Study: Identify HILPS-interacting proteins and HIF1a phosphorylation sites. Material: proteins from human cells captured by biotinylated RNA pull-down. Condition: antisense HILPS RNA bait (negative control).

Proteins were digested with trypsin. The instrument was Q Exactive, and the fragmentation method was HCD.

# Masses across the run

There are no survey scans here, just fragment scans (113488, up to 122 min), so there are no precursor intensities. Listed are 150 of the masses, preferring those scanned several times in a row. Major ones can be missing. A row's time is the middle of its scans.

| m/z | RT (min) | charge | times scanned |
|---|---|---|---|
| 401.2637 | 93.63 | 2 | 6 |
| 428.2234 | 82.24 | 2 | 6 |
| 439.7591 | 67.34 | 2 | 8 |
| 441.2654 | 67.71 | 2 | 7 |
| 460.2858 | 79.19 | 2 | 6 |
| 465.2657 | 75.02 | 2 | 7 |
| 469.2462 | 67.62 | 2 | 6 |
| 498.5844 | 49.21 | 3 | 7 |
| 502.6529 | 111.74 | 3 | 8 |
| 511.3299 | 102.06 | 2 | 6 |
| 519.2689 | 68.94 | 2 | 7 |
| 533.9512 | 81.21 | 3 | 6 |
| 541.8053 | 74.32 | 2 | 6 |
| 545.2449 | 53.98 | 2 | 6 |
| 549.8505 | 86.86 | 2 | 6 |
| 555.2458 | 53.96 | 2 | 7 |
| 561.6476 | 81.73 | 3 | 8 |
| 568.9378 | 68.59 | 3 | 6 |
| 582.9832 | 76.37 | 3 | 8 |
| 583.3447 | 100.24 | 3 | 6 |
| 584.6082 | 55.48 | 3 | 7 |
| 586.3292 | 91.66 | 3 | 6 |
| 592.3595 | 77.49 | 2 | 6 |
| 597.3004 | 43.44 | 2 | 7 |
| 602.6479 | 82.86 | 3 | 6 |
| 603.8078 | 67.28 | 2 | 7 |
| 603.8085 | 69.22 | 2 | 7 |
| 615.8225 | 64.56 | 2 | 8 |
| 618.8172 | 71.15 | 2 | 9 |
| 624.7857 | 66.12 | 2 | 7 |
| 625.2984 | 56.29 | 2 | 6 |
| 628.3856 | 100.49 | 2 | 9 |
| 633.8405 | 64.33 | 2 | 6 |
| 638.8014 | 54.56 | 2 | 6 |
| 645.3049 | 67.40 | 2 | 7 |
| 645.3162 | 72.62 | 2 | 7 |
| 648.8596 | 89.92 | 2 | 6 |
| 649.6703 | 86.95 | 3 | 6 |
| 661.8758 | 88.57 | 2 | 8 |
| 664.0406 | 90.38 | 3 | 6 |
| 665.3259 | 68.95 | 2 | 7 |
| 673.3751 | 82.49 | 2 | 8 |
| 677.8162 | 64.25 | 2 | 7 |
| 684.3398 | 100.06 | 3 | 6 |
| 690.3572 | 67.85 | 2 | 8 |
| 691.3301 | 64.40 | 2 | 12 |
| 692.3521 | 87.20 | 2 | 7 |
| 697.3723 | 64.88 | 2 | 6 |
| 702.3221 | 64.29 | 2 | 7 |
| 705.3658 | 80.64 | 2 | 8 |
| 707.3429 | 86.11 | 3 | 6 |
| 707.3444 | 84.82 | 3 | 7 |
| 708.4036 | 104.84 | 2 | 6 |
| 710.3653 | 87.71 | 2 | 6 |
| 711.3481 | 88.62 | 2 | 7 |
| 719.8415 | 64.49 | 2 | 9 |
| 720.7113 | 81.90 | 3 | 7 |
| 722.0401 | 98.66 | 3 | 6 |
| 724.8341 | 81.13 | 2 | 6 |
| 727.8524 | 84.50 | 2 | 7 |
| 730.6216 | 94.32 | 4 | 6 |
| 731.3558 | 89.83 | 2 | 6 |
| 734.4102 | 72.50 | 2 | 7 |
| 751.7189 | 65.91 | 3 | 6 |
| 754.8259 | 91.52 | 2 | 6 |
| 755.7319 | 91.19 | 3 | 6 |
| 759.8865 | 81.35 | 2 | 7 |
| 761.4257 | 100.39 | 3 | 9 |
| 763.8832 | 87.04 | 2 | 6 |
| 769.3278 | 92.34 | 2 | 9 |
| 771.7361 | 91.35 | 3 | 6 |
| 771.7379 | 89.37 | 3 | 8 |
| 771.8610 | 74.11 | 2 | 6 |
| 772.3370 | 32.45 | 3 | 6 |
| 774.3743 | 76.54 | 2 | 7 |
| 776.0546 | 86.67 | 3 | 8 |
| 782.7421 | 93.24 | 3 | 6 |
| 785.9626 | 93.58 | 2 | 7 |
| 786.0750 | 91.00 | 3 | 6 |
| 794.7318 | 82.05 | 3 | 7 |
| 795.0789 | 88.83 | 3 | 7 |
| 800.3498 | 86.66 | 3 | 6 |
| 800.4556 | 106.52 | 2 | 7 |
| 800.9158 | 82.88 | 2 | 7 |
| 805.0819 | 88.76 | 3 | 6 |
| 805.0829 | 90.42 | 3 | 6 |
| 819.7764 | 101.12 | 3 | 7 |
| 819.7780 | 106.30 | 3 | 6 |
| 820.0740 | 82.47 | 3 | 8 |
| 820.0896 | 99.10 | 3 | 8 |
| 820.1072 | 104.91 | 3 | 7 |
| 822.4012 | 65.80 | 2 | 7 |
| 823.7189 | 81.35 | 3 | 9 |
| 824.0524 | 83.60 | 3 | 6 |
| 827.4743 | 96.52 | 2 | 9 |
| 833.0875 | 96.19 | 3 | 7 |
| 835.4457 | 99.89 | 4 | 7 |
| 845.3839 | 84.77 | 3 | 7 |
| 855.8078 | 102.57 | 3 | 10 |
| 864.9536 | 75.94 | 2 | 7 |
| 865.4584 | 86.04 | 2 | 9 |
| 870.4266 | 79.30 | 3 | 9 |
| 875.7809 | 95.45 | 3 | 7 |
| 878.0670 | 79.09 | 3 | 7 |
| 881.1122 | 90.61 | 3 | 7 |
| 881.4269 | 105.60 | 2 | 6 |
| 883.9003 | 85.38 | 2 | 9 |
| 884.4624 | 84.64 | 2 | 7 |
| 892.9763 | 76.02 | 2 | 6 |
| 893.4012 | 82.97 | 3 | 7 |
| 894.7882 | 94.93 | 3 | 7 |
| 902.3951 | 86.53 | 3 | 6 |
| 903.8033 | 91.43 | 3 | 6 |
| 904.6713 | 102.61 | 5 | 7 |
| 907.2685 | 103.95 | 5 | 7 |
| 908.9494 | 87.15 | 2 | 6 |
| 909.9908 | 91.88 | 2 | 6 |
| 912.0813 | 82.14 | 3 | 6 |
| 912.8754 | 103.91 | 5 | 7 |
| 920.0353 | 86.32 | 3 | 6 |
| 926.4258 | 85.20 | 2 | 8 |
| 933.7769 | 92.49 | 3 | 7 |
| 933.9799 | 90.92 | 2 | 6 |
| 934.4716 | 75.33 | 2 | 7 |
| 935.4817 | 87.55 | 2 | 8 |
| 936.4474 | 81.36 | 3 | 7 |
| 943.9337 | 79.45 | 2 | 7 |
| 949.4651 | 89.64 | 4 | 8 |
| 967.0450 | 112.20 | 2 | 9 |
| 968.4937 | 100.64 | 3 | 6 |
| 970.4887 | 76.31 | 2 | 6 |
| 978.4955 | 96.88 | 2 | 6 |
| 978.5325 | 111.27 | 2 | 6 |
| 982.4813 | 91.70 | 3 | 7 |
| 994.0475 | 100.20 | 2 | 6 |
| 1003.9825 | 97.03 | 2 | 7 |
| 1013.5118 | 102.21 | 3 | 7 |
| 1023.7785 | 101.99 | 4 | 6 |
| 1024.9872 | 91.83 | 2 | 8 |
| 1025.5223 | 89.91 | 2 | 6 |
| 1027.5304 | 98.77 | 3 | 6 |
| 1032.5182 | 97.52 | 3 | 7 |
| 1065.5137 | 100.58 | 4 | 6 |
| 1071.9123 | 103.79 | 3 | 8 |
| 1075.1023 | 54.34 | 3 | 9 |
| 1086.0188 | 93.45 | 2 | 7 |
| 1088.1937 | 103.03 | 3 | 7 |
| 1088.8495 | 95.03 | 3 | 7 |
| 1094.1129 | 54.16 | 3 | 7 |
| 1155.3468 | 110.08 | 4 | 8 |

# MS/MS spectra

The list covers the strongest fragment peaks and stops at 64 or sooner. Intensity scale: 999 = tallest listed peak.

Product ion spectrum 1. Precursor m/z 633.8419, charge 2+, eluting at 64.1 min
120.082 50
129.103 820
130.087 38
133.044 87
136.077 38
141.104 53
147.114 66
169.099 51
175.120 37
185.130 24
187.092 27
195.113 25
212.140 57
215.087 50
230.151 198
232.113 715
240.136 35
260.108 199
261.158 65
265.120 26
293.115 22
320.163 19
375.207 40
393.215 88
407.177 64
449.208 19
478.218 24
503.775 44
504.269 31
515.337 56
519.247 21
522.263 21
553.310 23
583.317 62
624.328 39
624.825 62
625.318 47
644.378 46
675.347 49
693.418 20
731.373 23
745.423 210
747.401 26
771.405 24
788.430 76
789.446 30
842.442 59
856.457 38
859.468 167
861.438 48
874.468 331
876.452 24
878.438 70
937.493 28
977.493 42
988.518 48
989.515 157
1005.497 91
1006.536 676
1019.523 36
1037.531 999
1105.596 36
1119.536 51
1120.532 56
Proposed peptides:
  TKYETELNLR, confident, 99%
Assignments: imm. Y at 136.077, y1 at 175.120, b2-H2O at 212.140, b2 at 230.151, b3-H2O at 375.207, b3 at 393.215, y4 at 515.337, b4 at 522.263, y9²⁺ at 583.317, y5 at 644.378, y6 at 745.423, y7-H2O at 856.457, y7 at 874.468, y8-H2O at 1019.523, y8 at 1037.531

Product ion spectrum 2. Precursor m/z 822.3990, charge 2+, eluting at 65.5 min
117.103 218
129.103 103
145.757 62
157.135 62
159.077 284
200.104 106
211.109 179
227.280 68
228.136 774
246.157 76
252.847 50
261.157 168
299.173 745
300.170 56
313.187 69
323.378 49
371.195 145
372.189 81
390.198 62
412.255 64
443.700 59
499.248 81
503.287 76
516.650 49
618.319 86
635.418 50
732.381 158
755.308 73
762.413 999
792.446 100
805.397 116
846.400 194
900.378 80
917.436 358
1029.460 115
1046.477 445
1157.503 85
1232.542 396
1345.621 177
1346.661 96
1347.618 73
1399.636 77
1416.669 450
Proposed peptides:
  VQALE(cam)EANNDLENK, fairly confident, 90%
Assignments: y1-H2O at 129.103, internal-QA at 200.104, b2-NH3 at 211.109, b2 at 228.136, y2 at 261.157, b3 at 299.173, internal-QAL at 313.187, internal-ALE(cam) at 371.195, y3-H2O at 372.189, y3 at 390.198, b4 at 412.255, y4 at 503.287, y5 at 618.319, y7 at 846.400, y8 at 917.436, y9-NH3 at 1029.460, y9 at 1046.477, y10 at 1232.542, y11 at 1345.621, y12-NH3 at 1399.636, y12 at 1416.669

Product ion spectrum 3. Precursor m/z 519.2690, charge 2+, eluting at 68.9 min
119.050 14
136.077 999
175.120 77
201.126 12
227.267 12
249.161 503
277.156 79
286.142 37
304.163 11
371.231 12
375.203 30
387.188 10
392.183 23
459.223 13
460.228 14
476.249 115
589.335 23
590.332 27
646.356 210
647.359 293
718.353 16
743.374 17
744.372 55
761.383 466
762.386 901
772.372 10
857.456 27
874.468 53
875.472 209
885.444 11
Proposed peptides:
  YLDGLTAER, confident, 99%
Assignments: imm. Y at 136.077, y1 at 175.120, a2 at 249.161, b2 at 277.156, internal-LDG at 286.142, y2 at 304.163, y3 at 375.203, internal-DGLT at 387.188, b3 at 392.183, y4-NH3 at 459.223, y4 at 476.249, y5 at 589.335, y6 at 646.356, y7-H2O at 743.374, y7 at 761.383, y8 at 874.468

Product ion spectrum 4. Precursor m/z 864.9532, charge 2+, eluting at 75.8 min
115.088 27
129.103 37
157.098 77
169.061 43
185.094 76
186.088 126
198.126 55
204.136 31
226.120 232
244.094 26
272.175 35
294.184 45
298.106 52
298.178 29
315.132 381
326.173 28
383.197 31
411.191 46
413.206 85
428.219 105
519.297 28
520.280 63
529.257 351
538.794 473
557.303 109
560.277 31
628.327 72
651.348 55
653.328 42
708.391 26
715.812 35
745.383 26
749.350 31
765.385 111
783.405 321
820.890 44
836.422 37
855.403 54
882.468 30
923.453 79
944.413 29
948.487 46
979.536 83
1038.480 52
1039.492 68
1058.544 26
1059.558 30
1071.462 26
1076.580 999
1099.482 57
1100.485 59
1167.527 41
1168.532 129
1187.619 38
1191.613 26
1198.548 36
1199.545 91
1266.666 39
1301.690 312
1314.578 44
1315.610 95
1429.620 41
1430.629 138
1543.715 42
Proposed peptides:
  ANELPQPPVPEPANAGK, confident, 99%
Assignments: y1-H2O at 129.103, b2-NH3 at 169.061, b2 at 186.088, internal-PQ-CO at 198.126, y2 at 204.136, internal-PQ at 226.120, internal-NE at 244.094, internal-PPV at 294.184, b3-NH3 at 298.106, b3 at 315.132, internal-VPE at 326.173, y8-H2O²⁺ at 383.197, b4-NH3 at 411.191, b4 at 428.219, internal-PQPPV at 519.297, internal-PPVPE at 520.280, y11²⁺ at 538.794, y6 at 557.303, y13²⁺ at 651.348, b6 at 653.328, y8-H2O at 765.385, y8 at 783.405, y9 at 882.468, y10 at 979.536, y11-NH3 at 1059.558, y11 at 1076.580, y12-NH3 at 1187.619, y13 at 1301.690

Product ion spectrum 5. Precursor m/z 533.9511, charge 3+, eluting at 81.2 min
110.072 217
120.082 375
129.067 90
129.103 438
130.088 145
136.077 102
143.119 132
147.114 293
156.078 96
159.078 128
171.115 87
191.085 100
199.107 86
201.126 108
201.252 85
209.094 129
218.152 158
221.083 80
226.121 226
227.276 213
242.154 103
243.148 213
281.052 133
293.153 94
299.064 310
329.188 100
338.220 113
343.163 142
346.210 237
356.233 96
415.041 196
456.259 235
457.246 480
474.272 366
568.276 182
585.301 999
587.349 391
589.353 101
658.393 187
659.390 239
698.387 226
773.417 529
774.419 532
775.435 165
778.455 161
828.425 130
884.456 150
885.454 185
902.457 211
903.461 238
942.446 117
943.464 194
Proposed peptides:
  NKLNDLEDALQQAK, confident, 99%
Assignments: y1-H2O at 129.103, y1-NH3 at 130.088, y1 at 147.114, y2-NH3 at 201.126, y2 at 218.152, b2-NH3 at 226.121, b2 at 243.148, b5²⁺ at 293.153, y3-NH3 at 329.188, b3-H2O at 338.220, internal-LND at 343.163, y3 at 346.210, b3 at 356.233, y4-H2O at 456.259, y4-NH3 at 457.246, y4 at 474.272, b5-NH3 at 568.276, b5 at 585.301, y5 at 587.349, y6 at 658.393, b6 at 698.387, y7 at 773.417, y7 isotope at 774.419, y8-H2O at 884.456, y8 at 902.457, y8 isotope at 903.461, b8 at 942.446

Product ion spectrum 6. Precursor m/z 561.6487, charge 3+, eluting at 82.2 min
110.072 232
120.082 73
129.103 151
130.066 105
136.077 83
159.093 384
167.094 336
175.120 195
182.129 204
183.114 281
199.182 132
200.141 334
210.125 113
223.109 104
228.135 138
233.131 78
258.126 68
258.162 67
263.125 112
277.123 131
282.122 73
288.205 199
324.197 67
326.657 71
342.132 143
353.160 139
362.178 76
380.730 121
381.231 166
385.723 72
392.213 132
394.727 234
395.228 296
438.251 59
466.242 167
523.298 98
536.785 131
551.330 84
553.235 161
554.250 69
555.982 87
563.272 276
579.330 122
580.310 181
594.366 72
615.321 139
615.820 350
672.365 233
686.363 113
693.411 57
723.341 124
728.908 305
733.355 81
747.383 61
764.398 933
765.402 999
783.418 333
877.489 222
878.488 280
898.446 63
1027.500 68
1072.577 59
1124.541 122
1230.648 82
Proposed peptides:
  QVLIASH(cam)LPSYELR, leaning, 75%
Assignments: imm. H at 110.072, imm. Y at 136.077, y1 at 175.120, a2 at 200.141, b2-H2O at 210.125, b2 at 228.135, y2 at 288.205, b3-NH3 at 324.197, internal-ASH(cam) at 353.160, b7-H2O²⁺ at 394.727, internal-IASH(cam) at 466.242, y4 at 580.310, b6-H2O at 594.366, y10²⁺ at 615.321, y6 at 764.398, y7 at 877.489

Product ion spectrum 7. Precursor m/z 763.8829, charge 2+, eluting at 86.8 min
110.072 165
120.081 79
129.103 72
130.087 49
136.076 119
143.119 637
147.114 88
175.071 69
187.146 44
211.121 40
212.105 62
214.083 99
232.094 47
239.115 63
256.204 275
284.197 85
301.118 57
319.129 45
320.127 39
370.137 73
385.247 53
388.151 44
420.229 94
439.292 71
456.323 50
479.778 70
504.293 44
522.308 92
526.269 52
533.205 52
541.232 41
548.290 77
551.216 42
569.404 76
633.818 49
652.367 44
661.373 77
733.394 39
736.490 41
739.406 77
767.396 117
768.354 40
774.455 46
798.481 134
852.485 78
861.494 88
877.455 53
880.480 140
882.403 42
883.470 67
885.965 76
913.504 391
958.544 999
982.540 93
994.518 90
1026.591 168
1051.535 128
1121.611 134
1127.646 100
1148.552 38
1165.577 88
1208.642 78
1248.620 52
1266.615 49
Proposed peptides:
  SSGSSYPSLLQC(cam)LK, confident, 99%
Assignments: y1-H2O at 129.103, y1-NH3 at 130.087, imm. Y at 136.076, y1 at 147.114, b2 at 175.071, b3-H2O at 214.083, b3 at 232.094, b4-H2O at 301.118, b4 at 319.129, b5-H2O at 388.151, y3 at 420.229, y8²⁺ at 479.778, y4 at 548.290, b6-H2O at 551.216, y5 at 661.373, y6 at 774.455, y7 at 861.494, y8 at 958.544, y9 at 1121.611, y10 at 1208.642

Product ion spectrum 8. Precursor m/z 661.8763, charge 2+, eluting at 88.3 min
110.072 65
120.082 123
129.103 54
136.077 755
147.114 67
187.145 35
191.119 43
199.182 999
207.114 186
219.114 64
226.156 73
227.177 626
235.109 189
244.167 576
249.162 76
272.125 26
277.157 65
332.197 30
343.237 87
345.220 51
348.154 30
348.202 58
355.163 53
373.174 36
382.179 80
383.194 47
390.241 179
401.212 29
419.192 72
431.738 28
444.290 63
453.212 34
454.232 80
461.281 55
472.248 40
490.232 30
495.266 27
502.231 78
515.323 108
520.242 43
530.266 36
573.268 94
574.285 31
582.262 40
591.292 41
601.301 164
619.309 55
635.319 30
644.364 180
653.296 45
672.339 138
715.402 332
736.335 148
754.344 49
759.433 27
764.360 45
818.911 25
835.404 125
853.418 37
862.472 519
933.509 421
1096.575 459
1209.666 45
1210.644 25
Proposed peptides:
  LLYAFAEATVPK, confident, 99%
Assignments: imm. F at 120.082, y1-H2O at 129.103, imm. Y at 136.077, y1 at 147.114, internal-AF-CO at 191.119, a2 at 199.182, internal-YA-CO at 207.114, internal-AF at 219.114, y2-H2O at 226.156, b2 at 227.177, internal-YA at 235.109, y2 at 244.167, internal-LY-CO at 249.162, internal-AEA at 272.125, internal-LY at 277.157, y3 at 343.237, internal-AEAT at 373.174, internal-YAF at 382.179, b3 at 390.241, internal-AFAE at 419.192, y8²⁺ at 431.738, y4 at 444.290, b4 at 461.281, internal-LYAF at 495.266, y5 at 515.323, y6 at 644.364, y7 at 715.402, y8 at 862.472, y9 at 933.509, y10 at 1096.575, y11 at 1209.666

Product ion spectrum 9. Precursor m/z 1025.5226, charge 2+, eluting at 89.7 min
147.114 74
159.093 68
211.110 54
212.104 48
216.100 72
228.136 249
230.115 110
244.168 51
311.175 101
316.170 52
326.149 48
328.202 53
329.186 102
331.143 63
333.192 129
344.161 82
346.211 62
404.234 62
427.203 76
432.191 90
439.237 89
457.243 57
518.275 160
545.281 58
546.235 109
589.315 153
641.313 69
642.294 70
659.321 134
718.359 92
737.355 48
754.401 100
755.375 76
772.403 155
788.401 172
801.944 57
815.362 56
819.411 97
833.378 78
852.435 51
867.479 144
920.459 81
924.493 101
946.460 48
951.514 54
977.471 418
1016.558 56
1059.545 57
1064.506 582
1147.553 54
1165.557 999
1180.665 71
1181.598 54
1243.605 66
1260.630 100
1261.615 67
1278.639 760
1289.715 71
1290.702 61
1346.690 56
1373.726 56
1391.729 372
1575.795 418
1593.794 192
Proposed peptides:
  INTQW(ox)LLTSGTTEANAWK, fairly confident, 90%
Assignments: y1 at 147.114, imm. W at 159.093, b2-NH3 at 211.110, internal-TQ-H2O at 212.104, internal-NT at 216.100, b2 at 228.136, internal-TQ at 230.115, b3-H2O at 311.175, y2-NH3 at 316.170, internal-NTQ-H2O at 326.149, b3 at 329.186, internal-QW(ox) at 331.143, y2 at 333.192, internal-NTQ at 344.161, y3 at 404.234, internal-TQW(ox) at 432.191, b4-H2O at 439.237, b4 at 457.243, y4 at 518.275, internal-NTQW(ox) at 546.235, y5 at 589.315, b5-H2O at 641.313, b5-NH3 at 642.294, b5 at 659.321, y6 at 718.359, b6-H2O at 754.401, b6-NH3 at 755.375, b6 at 772.403, y14-H2O²⁺ at 788.401, y7 at 819.411, y15-H2O²⁺ at 852.435, b7-H2O at 867.479, y8 at 920.459, y9 at 977.471, y10 at 1064.506, y11-H2O at 1147.553, y11 at 1165.557, y12-H2O at 1260.630, y12-NH3 at 1261.615, y12 at 1278.639, y13-H2O at 1373.726, y13 at 1391.729, y14-H2O at 1575.795, y14 at 1593.794

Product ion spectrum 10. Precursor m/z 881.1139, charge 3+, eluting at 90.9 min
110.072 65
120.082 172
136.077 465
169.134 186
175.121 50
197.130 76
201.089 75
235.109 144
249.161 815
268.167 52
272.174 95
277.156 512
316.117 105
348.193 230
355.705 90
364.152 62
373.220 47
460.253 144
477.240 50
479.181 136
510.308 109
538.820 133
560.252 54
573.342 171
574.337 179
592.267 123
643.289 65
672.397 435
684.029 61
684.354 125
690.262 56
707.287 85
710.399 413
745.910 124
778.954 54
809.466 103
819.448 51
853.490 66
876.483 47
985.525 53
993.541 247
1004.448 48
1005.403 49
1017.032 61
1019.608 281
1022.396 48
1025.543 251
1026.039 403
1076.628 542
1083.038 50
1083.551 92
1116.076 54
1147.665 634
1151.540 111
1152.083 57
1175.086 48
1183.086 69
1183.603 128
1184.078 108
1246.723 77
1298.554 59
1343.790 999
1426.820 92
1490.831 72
Proposed peptides:
  IYAEDPSNNFM(ox)PVAGPLVHLSTPR, confident, 99%
Assignments: imm. H at 110.072, imm. F at 120.082, imm. Y at 136.077, internal-PV-CO at 169.134, y1 at 175.121, internal-PV at 197.130, internal-AE at 201.089, internal-YA at 235.109, a2 at 249.161, internal-PVA at 268.167, y2 at 272.174, b2 at 277.156, internal-AED at 316.117, b3 at 348.193, y6²⁺ at 355.705, internal-YAE at 364.152, y3 at 373.220, y4 at 460.253, b4 at 477.240, internal-YAED at 479.181, y9²⁺ at 510.308, y10²⁺ at 538.820, internal-PSNNF at 560.252, y5 at 573.342, y11²⁺ at 574.337, b5 at 592.267, y13²⁺ at 672.397, internal-PSNNFM(ox) at 707.287, y6 at 710.399, y14²⁺ at 745.910, y7 at 809.466, y15²⁺ at 819.448, y16²⁺ at 876.483, y19-CH4SO²⁺ at 993.541, b9 at 1004.448, y19-NH3²⁺ at 1017.032, y9 at 1019.608, y19²⁺ at 1025.543, y19²⁺ isotope at 1026.039, y10 at 1076.628, y20²⁺ at 1083.038, y11 at 1147.665, y22²⁺ at 1183.086, y12 at 1246.723, b11 at 1298.554, y13 at 1343.790, y14-CH4SO at 1426.820, y14 at 1490.831

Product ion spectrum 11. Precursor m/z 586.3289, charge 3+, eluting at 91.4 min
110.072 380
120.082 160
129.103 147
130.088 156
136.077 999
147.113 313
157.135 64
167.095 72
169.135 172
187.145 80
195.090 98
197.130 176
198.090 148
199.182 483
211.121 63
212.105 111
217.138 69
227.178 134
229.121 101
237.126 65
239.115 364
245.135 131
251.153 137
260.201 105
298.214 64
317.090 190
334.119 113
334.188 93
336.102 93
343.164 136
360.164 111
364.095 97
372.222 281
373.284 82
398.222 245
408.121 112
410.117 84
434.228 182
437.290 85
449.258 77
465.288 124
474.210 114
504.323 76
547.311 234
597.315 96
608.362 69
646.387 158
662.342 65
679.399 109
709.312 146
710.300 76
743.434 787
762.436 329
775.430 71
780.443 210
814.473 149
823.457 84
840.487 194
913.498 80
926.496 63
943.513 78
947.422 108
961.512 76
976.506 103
Proposed peptides:
  IHFPLATYAPVISAEK, confident, 99%
Assignments: imm. H at 110.072, imm. F at 120.082, y1-H2O at 129.103, y1-NH3 at 130.088, imm. Y at 136.077, y1 at 147.113, internal-PV-CO at 169.135, internal-PV at 197.130, b2 at 251.153, y7²⁺ at 372.222, b3 at 398.222, y4 at 434.228, y5 at 547.311, b5 at 608.362, y6 at 646.387, b6 at 679.399, y7 at 743.434, b7-H2O at 762.436, b7 at 780.443, y8 at 814.473, b8 at 943.513

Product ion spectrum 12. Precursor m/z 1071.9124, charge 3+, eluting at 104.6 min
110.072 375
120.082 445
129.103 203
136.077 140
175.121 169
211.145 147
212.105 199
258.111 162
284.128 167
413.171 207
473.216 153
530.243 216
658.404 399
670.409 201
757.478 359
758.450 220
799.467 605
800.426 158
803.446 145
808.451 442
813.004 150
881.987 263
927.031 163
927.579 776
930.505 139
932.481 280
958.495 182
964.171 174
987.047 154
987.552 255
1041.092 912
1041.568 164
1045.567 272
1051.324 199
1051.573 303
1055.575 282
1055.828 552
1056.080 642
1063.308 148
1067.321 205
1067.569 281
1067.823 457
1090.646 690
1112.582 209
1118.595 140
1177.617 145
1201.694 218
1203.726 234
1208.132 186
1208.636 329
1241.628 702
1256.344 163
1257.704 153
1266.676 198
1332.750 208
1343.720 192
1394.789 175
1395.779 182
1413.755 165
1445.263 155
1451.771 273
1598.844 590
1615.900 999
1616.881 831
Proposed peptides:
  KLDVTIEPSEEPLFPADELYGIVGANLKR, fairly confident, 90%
Assignments: imm. F at 120.082, imm. Y at 136.077, y1 at 175.121, internal-PL at 211.145, internal-PAD at 284.128, internal-PADE at 413.171, y6 at 658.404, b6 at 670.409, y7 at 757.478, b7 at 799.467, y15²⁺ at 808.451, y16²⁺ at 881.987, y9 at 927.579, b17-H2O²⁺ at 932.481, y18²⁺ at 987.047, y18²⁺ isotope at 987.552, y19²⁺ at 1051.573, y10 at 1090.646, b10 at 1112.582, y11 at 1203.726, y22²⁺ at 1208.132, y22²⁺ isotope at 1208.636, b11 at 1241.628, y12 at 1332.750, b13 at 1451.771, b14 at 1598.844, y15 at 1615.900

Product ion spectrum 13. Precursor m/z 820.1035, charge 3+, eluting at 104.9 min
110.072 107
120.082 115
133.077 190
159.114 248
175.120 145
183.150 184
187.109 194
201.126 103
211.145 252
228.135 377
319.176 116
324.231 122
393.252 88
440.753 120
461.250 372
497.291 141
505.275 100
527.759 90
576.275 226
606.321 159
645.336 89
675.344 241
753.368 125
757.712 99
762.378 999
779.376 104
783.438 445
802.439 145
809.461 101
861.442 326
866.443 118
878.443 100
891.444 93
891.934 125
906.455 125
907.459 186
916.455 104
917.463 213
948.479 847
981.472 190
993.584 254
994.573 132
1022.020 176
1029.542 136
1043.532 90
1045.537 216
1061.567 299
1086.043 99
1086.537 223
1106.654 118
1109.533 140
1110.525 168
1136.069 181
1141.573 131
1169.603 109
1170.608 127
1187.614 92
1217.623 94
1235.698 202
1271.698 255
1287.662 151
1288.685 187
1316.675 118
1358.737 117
Proposed peptides:
  LNVTSTWNLASPLLSVSVDGTQR, confident, 99%
Assignments: y1 at 175.120, b2 at 228.135, internal-PLL at 324.231, y4 at 461.250, y5 at 576.275, y6 at 675.344, y7 at 762.378, y8 at 861.442, b8 at 916.455, y9 at 948.479, b9 at 1029.542, y10 at 1061.567, b11-H2O at 1169.603, b11-H2O isotope at 1170.608, b11 at 1187.614, y12 at 1271.698, y13 at 1358.737
Probable co-eluting peptide: TLRDPSLPLLELQDIM(ox)TSVSGR/3 at m/z 819.77, with y3 at 319.176, y5 at 505.275, y6 at 606.321, b7 at 783.438, y8 at 866.443, y9 at 981.472, b9 at 993.584, y10 at 1109.533, b11 at 1235.698

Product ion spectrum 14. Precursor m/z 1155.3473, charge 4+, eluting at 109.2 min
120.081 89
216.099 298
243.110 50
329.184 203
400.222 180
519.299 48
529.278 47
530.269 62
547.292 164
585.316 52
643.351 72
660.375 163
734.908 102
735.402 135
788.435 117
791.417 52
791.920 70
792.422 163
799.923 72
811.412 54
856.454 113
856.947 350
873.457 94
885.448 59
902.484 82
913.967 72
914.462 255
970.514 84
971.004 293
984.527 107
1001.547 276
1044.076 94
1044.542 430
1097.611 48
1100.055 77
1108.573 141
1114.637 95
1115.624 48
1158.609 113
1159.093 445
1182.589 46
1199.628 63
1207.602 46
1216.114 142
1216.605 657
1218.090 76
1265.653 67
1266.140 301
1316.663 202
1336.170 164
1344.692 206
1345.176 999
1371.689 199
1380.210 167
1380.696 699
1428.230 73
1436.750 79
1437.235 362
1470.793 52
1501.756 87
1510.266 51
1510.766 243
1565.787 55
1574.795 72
Proposed peptides:
  TNIAFLQNVLNNQQFLAGTVDTQFIDENPELFQ(deam)LRPAQNR, leaning, 70%
  TNIAFLQNVLNNQQFLAGTVDTQFIDEN(deam)PELFQLRPAQNR, doubtful, 15%
The site of the modification is ambiguous.
Assignments for the first candidate: imm. F at 120.081, b2 at 216.099, internal-QN at 243.110, b3 at 329.184, b4 at 400.222, a5 at 519.299, b5-H2O at 529.278, b5-NH3 at 530.269, b5 at 547.292, y5 at 585.316, b6-NH3 at 643.351, b6 at 660.375, y12²⁺ at 735.402, b7 at 788.435, y13²⁺ at 792.422, y20³⁺ at 811.412, y14²⁺ at 856.947, b8-NH3 at 885.448, b8 at 902.484, y15²⁺ at 914.462, y16²⁺ at 971.004, b9-NH3 at 984.527, b9 at 1001.547, y17²⁺ at 1044.542, b10-NH3 at 1097.611, y18-NH3²⁺ at 1100.055, y18²⁺ at 1108.573, b10 at 1114.637, y19²⁺ at 1159.093, y20-H2O²⁺ at 1207.602, y20²⁺ at 1216.605, y21²⁺ at 1266.140, y22²⁺ at 1316.663, y23-H2O²⁺ at 1336.170, y23²⁺ at 1345.176, y24-H2O²⁺ at 1371.689, y24²⁺ at 1380.696, y25-H2O²⁺ at 1428.230, y25²⁺ at 1437.235, b13 at 1470.793, y26-H2O²⁺ at 1501.756, y26²⁺ at 1510.766, y27-H2O²⁺ at 1565.787, y27²⁺ at 1574.795

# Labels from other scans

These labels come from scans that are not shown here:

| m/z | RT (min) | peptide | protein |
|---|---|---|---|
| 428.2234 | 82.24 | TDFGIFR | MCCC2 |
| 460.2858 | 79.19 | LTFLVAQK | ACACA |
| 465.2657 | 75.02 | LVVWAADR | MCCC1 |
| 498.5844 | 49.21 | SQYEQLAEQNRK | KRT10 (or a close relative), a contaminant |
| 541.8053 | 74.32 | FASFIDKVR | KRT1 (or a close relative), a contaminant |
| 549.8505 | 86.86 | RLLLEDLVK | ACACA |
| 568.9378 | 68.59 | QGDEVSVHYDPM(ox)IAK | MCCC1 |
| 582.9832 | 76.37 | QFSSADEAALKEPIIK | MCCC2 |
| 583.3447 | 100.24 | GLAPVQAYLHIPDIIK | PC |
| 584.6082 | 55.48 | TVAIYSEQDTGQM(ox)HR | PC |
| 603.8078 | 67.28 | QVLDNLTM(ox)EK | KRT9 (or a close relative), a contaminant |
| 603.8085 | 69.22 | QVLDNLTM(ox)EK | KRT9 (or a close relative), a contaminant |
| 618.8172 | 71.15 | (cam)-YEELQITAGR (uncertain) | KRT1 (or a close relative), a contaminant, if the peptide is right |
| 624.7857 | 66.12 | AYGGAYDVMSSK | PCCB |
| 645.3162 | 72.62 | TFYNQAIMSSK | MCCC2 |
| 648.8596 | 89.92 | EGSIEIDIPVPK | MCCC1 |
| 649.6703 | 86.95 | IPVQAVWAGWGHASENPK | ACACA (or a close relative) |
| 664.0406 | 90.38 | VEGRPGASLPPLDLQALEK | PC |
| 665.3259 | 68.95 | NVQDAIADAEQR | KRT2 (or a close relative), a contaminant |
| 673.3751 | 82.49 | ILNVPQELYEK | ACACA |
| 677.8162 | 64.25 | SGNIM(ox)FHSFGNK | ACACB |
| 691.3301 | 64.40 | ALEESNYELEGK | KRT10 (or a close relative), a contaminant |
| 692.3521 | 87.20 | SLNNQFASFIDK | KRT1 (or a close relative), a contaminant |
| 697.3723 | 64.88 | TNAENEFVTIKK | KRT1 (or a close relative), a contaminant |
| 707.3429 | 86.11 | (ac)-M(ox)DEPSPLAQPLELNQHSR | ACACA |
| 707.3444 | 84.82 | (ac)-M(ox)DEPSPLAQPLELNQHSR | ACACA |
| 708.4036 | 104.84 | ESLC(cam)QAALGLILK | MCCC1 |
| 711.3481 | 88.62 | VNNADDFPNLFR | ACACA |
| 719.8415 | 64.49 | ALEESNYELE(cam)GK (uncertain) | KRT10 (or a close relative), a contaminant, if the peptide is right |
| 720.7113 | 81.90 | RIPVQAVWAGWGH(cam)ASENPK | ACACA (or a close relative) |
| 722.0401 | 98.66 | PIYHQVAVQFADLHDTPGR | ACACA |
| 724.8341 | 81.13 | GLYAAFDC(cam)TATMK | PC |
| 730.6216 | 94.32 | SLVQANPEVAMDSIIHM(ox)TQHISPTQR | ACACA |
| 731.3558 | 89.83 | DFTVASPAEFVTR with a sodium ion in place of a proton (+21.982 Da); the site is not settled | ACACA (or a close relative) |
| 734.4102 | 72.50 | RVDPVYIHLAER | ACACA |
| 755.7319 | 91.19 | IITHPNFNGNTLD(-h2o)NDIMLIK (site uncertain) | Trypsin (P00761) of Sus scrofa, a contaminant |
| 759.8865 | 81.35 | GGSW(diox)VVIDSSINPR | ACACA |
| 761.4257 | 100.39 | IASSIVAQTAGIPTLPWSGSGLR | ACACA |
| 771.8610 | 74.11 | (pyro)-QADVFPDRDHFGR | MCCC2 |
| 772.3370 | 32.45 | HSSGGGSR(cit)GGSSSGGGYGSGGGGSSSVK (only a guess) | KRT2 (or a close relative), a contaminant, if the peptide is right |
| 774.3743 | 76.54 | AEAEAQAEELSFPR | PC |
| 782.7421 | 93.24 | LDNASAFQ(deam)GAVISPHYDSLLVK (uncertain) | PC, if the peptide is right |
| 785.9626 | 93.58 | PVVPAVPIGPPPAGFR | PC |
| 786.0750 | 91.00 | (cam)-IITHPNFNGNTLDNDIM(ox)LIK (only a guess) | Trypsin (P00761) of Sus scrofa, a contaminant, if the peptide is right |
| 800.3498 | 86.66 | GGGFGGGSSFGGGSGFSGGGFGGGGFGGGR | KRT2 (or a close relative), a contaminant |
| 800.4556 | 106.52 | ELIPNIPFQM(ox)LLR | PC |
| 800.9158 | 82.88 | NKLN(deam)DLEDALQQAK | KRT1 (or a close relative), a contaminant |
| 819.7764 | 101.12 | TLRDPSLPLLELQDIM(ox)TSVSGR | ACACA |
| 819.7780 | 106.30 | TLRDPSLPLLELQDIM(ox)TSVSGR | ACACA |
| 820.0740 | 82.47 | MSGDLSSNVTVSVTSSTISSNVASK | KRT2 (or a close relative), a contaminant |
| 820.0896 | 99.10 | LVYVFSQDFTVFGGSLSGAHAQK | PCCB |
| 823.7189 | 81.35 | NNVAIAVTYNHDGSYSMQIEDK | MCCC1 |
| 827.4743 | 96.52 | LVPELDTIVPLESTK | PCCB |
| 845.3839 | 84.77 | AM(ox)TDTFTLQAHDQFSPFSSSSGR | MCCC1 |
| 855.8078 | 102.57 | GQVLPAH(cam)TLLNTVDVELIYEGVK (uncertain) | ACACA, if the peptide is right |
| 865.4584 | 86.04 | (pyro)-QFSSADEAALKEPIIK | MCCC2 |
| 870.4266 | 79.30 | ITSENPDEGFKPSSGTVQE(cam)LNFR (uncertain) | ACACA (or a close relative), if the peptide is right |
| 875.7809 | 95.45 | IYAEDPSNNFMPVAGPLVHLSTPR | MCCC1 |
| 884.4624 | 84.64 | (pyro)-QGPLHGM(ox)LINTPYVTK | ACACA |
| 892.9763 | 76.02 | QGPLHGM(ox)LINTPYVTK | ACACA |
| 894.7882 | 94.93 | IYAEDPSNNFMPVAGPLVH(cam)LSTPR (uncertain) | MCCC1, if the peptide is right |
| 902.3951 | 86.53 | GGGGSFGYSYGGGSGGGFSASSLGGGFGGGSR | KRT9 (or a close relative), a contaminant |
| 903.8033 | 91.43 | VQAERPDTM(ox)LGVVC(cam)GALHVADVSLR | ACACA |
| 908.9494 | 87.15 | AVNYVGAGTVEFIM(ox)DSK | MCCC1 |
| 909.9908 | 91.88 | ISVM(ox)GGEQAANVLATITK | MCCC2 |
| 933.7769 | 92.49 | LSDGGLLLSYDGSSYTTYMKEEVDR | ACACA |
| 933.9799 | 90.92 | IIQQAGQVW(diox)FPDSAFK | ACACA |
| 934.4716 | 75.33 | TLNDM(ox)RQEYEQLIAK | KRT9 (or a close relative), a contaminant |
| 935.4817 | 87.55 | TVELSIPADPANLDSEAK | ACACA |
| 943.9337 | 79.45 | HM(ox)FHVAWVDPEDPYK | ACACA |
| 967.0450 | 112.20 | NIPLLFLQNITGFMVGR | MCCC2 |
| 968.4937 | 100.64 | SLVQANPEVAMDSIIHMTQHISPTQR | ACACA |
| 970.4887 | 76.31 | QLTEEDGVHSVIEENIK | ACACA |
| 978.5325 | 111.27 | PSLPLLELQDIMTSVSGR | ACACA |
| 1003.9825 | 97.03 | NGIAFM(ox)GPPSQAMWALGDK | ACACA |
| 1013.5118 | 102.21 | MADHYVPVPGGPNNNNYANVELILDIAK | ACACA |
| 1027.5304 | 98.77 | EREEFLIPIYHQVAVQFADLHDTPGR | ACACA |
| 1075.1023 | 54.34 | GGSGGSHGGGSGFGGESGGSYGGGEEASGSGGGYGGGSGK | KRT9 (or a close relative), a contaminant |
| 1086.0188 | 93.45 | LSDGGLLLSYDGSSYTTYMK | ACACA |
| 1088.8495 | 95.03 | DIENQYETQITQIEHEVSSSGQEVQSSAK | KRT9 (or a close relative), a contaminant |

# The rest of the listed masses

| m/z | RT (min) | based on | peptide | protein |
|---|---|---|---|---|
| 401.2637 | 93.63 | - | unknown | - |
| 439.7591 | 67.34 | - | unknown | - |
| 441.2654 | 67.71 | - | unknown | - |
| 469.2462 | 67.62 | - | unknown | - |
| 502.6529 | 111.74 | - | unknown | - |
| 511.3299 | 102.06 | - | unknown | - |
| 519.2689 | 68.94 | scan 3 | YLDGLTAER | KRT2 (or a close relative), a contaminant |
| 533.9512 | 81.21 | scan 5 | NKLNDLEDALQQAK | KRT1 (or a close relative), a contaminant |
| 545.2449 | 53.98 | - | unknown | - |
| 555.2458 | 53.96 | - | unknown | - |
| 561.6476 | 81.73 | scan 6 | QVLIASH(cam)LPSYELR (uncertain) | ACACA, if the peptide is right |
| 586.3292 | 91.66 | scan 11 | IHFPLATYAPVISAEK | TUBA1A (or a close relative) |
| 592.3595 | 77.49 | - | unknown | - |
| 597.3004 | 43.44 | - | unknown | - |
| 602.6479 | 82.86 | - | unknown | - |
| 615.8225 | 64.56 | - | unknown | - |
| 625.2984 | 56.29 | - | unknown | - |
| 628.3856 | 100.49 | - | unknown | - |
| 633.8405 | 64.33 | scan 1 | TKYETELNLR | KRT14 (or a close relative), a contaminant |
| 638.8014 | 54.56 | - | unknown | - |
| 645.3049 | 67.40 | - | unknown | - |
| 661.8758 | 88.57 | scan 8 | LLYAFAEATVPK | PCCB |
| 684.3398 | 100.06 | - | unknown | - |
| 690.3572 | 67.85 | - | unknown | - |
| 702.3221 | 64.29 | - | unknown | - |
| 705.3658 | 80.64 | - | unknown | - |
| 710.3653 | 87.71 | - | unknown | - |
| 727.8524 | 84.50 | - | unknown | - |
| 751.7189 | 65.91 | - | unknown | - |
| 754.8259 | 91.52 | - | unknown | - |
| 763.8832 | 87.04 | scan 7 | SSGSSYPSLLQC(cam)LK | Trypsin (P00761) of Sus scrofa, a contaminant |
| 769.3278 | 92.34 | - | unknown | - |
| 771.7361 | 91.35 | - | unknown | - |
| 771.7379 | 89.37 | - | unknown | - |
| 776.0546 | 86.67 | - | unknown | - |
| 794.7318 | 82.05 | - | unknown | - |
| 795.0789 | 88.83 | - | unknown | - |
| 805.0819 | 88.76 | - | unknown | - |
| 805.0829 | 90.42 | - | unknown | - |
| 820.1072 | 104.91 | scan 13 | LNVTSTWNLASPLLSVSVDGTQR | PCCA |
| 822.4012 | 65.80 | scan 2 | VQALE(cam)EANNDLENK | KRT9 (or a close relative), a contaminant |
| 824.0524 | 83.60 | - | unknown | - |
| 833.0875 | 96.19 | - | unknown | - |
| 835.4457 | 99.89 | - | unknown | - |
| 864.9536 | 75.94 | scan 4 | ANELPQPPVPEPANAGK | GTF2I |
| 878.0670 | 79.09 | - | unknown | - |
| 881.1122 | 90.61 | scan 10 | IYAEDPSNNFM(ox)PVAGPLVHLSTPR | MCCC1 |
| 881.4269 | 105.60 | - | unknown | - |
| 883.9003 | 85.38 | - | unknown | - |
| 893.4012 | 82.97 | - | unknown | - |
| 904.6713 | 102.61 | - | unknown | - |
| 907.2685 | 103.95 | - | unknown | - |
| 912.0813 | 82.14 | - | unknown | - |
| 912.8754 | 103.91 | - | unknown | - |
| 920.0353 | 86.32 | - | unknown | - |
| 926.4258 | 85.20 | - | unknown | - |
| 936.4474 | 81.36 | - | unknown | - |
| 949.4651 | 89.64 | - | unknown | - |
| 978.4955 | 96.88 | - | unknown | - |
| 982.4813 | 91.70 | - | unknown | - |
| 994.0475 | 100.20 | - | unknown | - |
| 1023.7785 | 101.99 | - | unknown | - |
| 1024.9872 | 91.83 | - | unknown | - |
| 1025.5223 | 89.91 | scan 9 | INTQW(ox)LLTSGTTEANAWK | Streptavidin (P22629) of Streptomyces avidinii, a contaminant |
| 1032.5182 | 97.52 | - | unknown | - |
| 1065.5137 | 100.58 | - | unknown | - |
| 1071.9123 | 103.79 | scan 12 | KLDVTIEPSEEPLFPADELYGIVGANLKR | MCCC2 |
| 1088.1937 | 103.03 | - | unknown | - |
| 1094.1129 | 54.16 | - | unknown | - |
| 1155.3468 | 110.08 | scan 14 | TNIAFLQNVLNNQQFLAGTVDTQFIDENPELFQ(deam)LRPAQNR (site uncertain) | PC |

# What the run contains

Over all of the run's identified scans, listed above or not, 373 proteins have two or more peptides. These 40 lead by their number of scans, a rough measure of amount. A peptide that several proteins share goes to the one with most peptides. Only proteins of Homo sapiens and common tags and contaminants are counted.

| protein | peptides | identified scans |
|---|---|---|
| Acetyl-CoA carboxylase 1 (ACACA, Q13085) | 461 | 2255 |
| Pyruvate carboxylase, mitochondrial (PC, P11498) | 158 | 680 |
| Trypsin (P00761, Sus scrofa), a common contaminant | 49 | 401 |
| Keratin, type II cytoskeletal 1 (KRT1, P04264), a common contaminant | 88 | 388 |
| Methylcrotonoyl-CoA carboxylase beta chain, mitochondrial (MCCC2, Q9HCC0) | 79 | 318 |
| Methylcrotonoyl-CoA carboxylase subunit alpha, mitochondrial (MCCC1, Q96RQ3) | 58 | 317 |
| Keratin, type I cytoskeletal 10 (KRT10, P13645), a common contaminant | 87 | 269 |
| Keratin, type I cytoskeletal 9 (KRT9, P35527), a common contaminant | 63 | 229 |
| Streptavidin (P22629, Streptomyces avidinii), a common contaminant | 32 | 197 |
| Keratin, type II cytoskeletal 2 epidermal (KRT2, P35908), a common contaminant | 64 | 189 |
| Propionyl-CoA carboxylase alpha chain, mitochondrial (PCCA, P05165) | 63 | 189 |
| Propionyl-CoA carboxylase beta chain, mitochondrial (PCCB, P05166) | 44 | 154 |
| Acetyl-CoA carboxylase 2 (ACACB, O00763) | 80 | 147 |
| General transcription factor II-I (GTF2I, P78347) | 53 | 102 |
| Keratin, type II cytoskeletal 5 (KRT5, P13647), a common contaminant | 32 | 61 |
| Desmoplakin (DSP, P15924) | 46 | 59 |
| Tubulin beta chain (TUBB, P07437) | 20 | 47 |
| Keratin, type I cytoskeletal 14 (KRT14, P02533), a common contaminant | 27 | 46 |
| Keratin, type II cytoskeletal 6A (KRT6A, P02538), a common contaminant | 21 | 45 |
| Stalled ribosome sensor GCN1 (GCN1, Q92616) | 34 | 39 |
| Heat shock cognate 71 kDa protein (HSPA8, P11142) | 24 | 38 |
| DNA-dependent protein kinase catalytic subunit (PRKDC, P78527) | 35 | 37 |
| Tubulin alpha-1A chain (TUBA1A, Q71U36) (or a close relative) | 19 | 36 |
| Clathrin heavy chain 1 (CLTC, Q00610) | 29 | 33 |
| Multifunctional protein CAD (CAD, P27708) | 25 | 33 |
| Nucleolin (NCL, P19338) | 23 | 33 |
| Cytoplasmic dynein 1 heavy chain 1 (DYNC1H1, Q14204) | 30 | 32 |
| Keratin, type I cytoskeletal 16 (KRT16, P08779), a common contaminant | 19 | 30 |
| ATP-dependent RNA helicase A (DHX9, Q08211) | 22 | 28 |
| Exportin-1 (XPO1, O14980) | 21 | 28 |
| Isoleucine--tRNA ligase, cytoplasmic (IARS1, P41252) | 22 | 27 |
| Bifunctional glutamate/proline--tRNA ligase (EPRS1, P07814) | 22 | 27 |
| Heat shock 70 kDa protein 1A (HSPA1A, P0DMV8) | 17 | 27 |
| Heterogeneous nuclear ribonucleoprotein U (HNRNPU, Q00839) | 16 | 27 |
| Endoplasmic reticulum chaperone BiP (HSPA5, P11021) | 21 | 26 |
| ADP/ATP translocase 2 (SLC25A5, P05141) | 15 | 26 |
| Large ribosomal subunit protein uL4 (RPL4, P36578) | 16 | 22 |
| Leucine--tRNA ligase, cytoplasmic (LARS1, Q9P2J5) | 17 | 21 |
| Junction plakoglobin (JUP, P14923) | 16 | 21 |
| Albumin (ALB, P02769, Bos taurus), a common contaminant | 14 | 21 |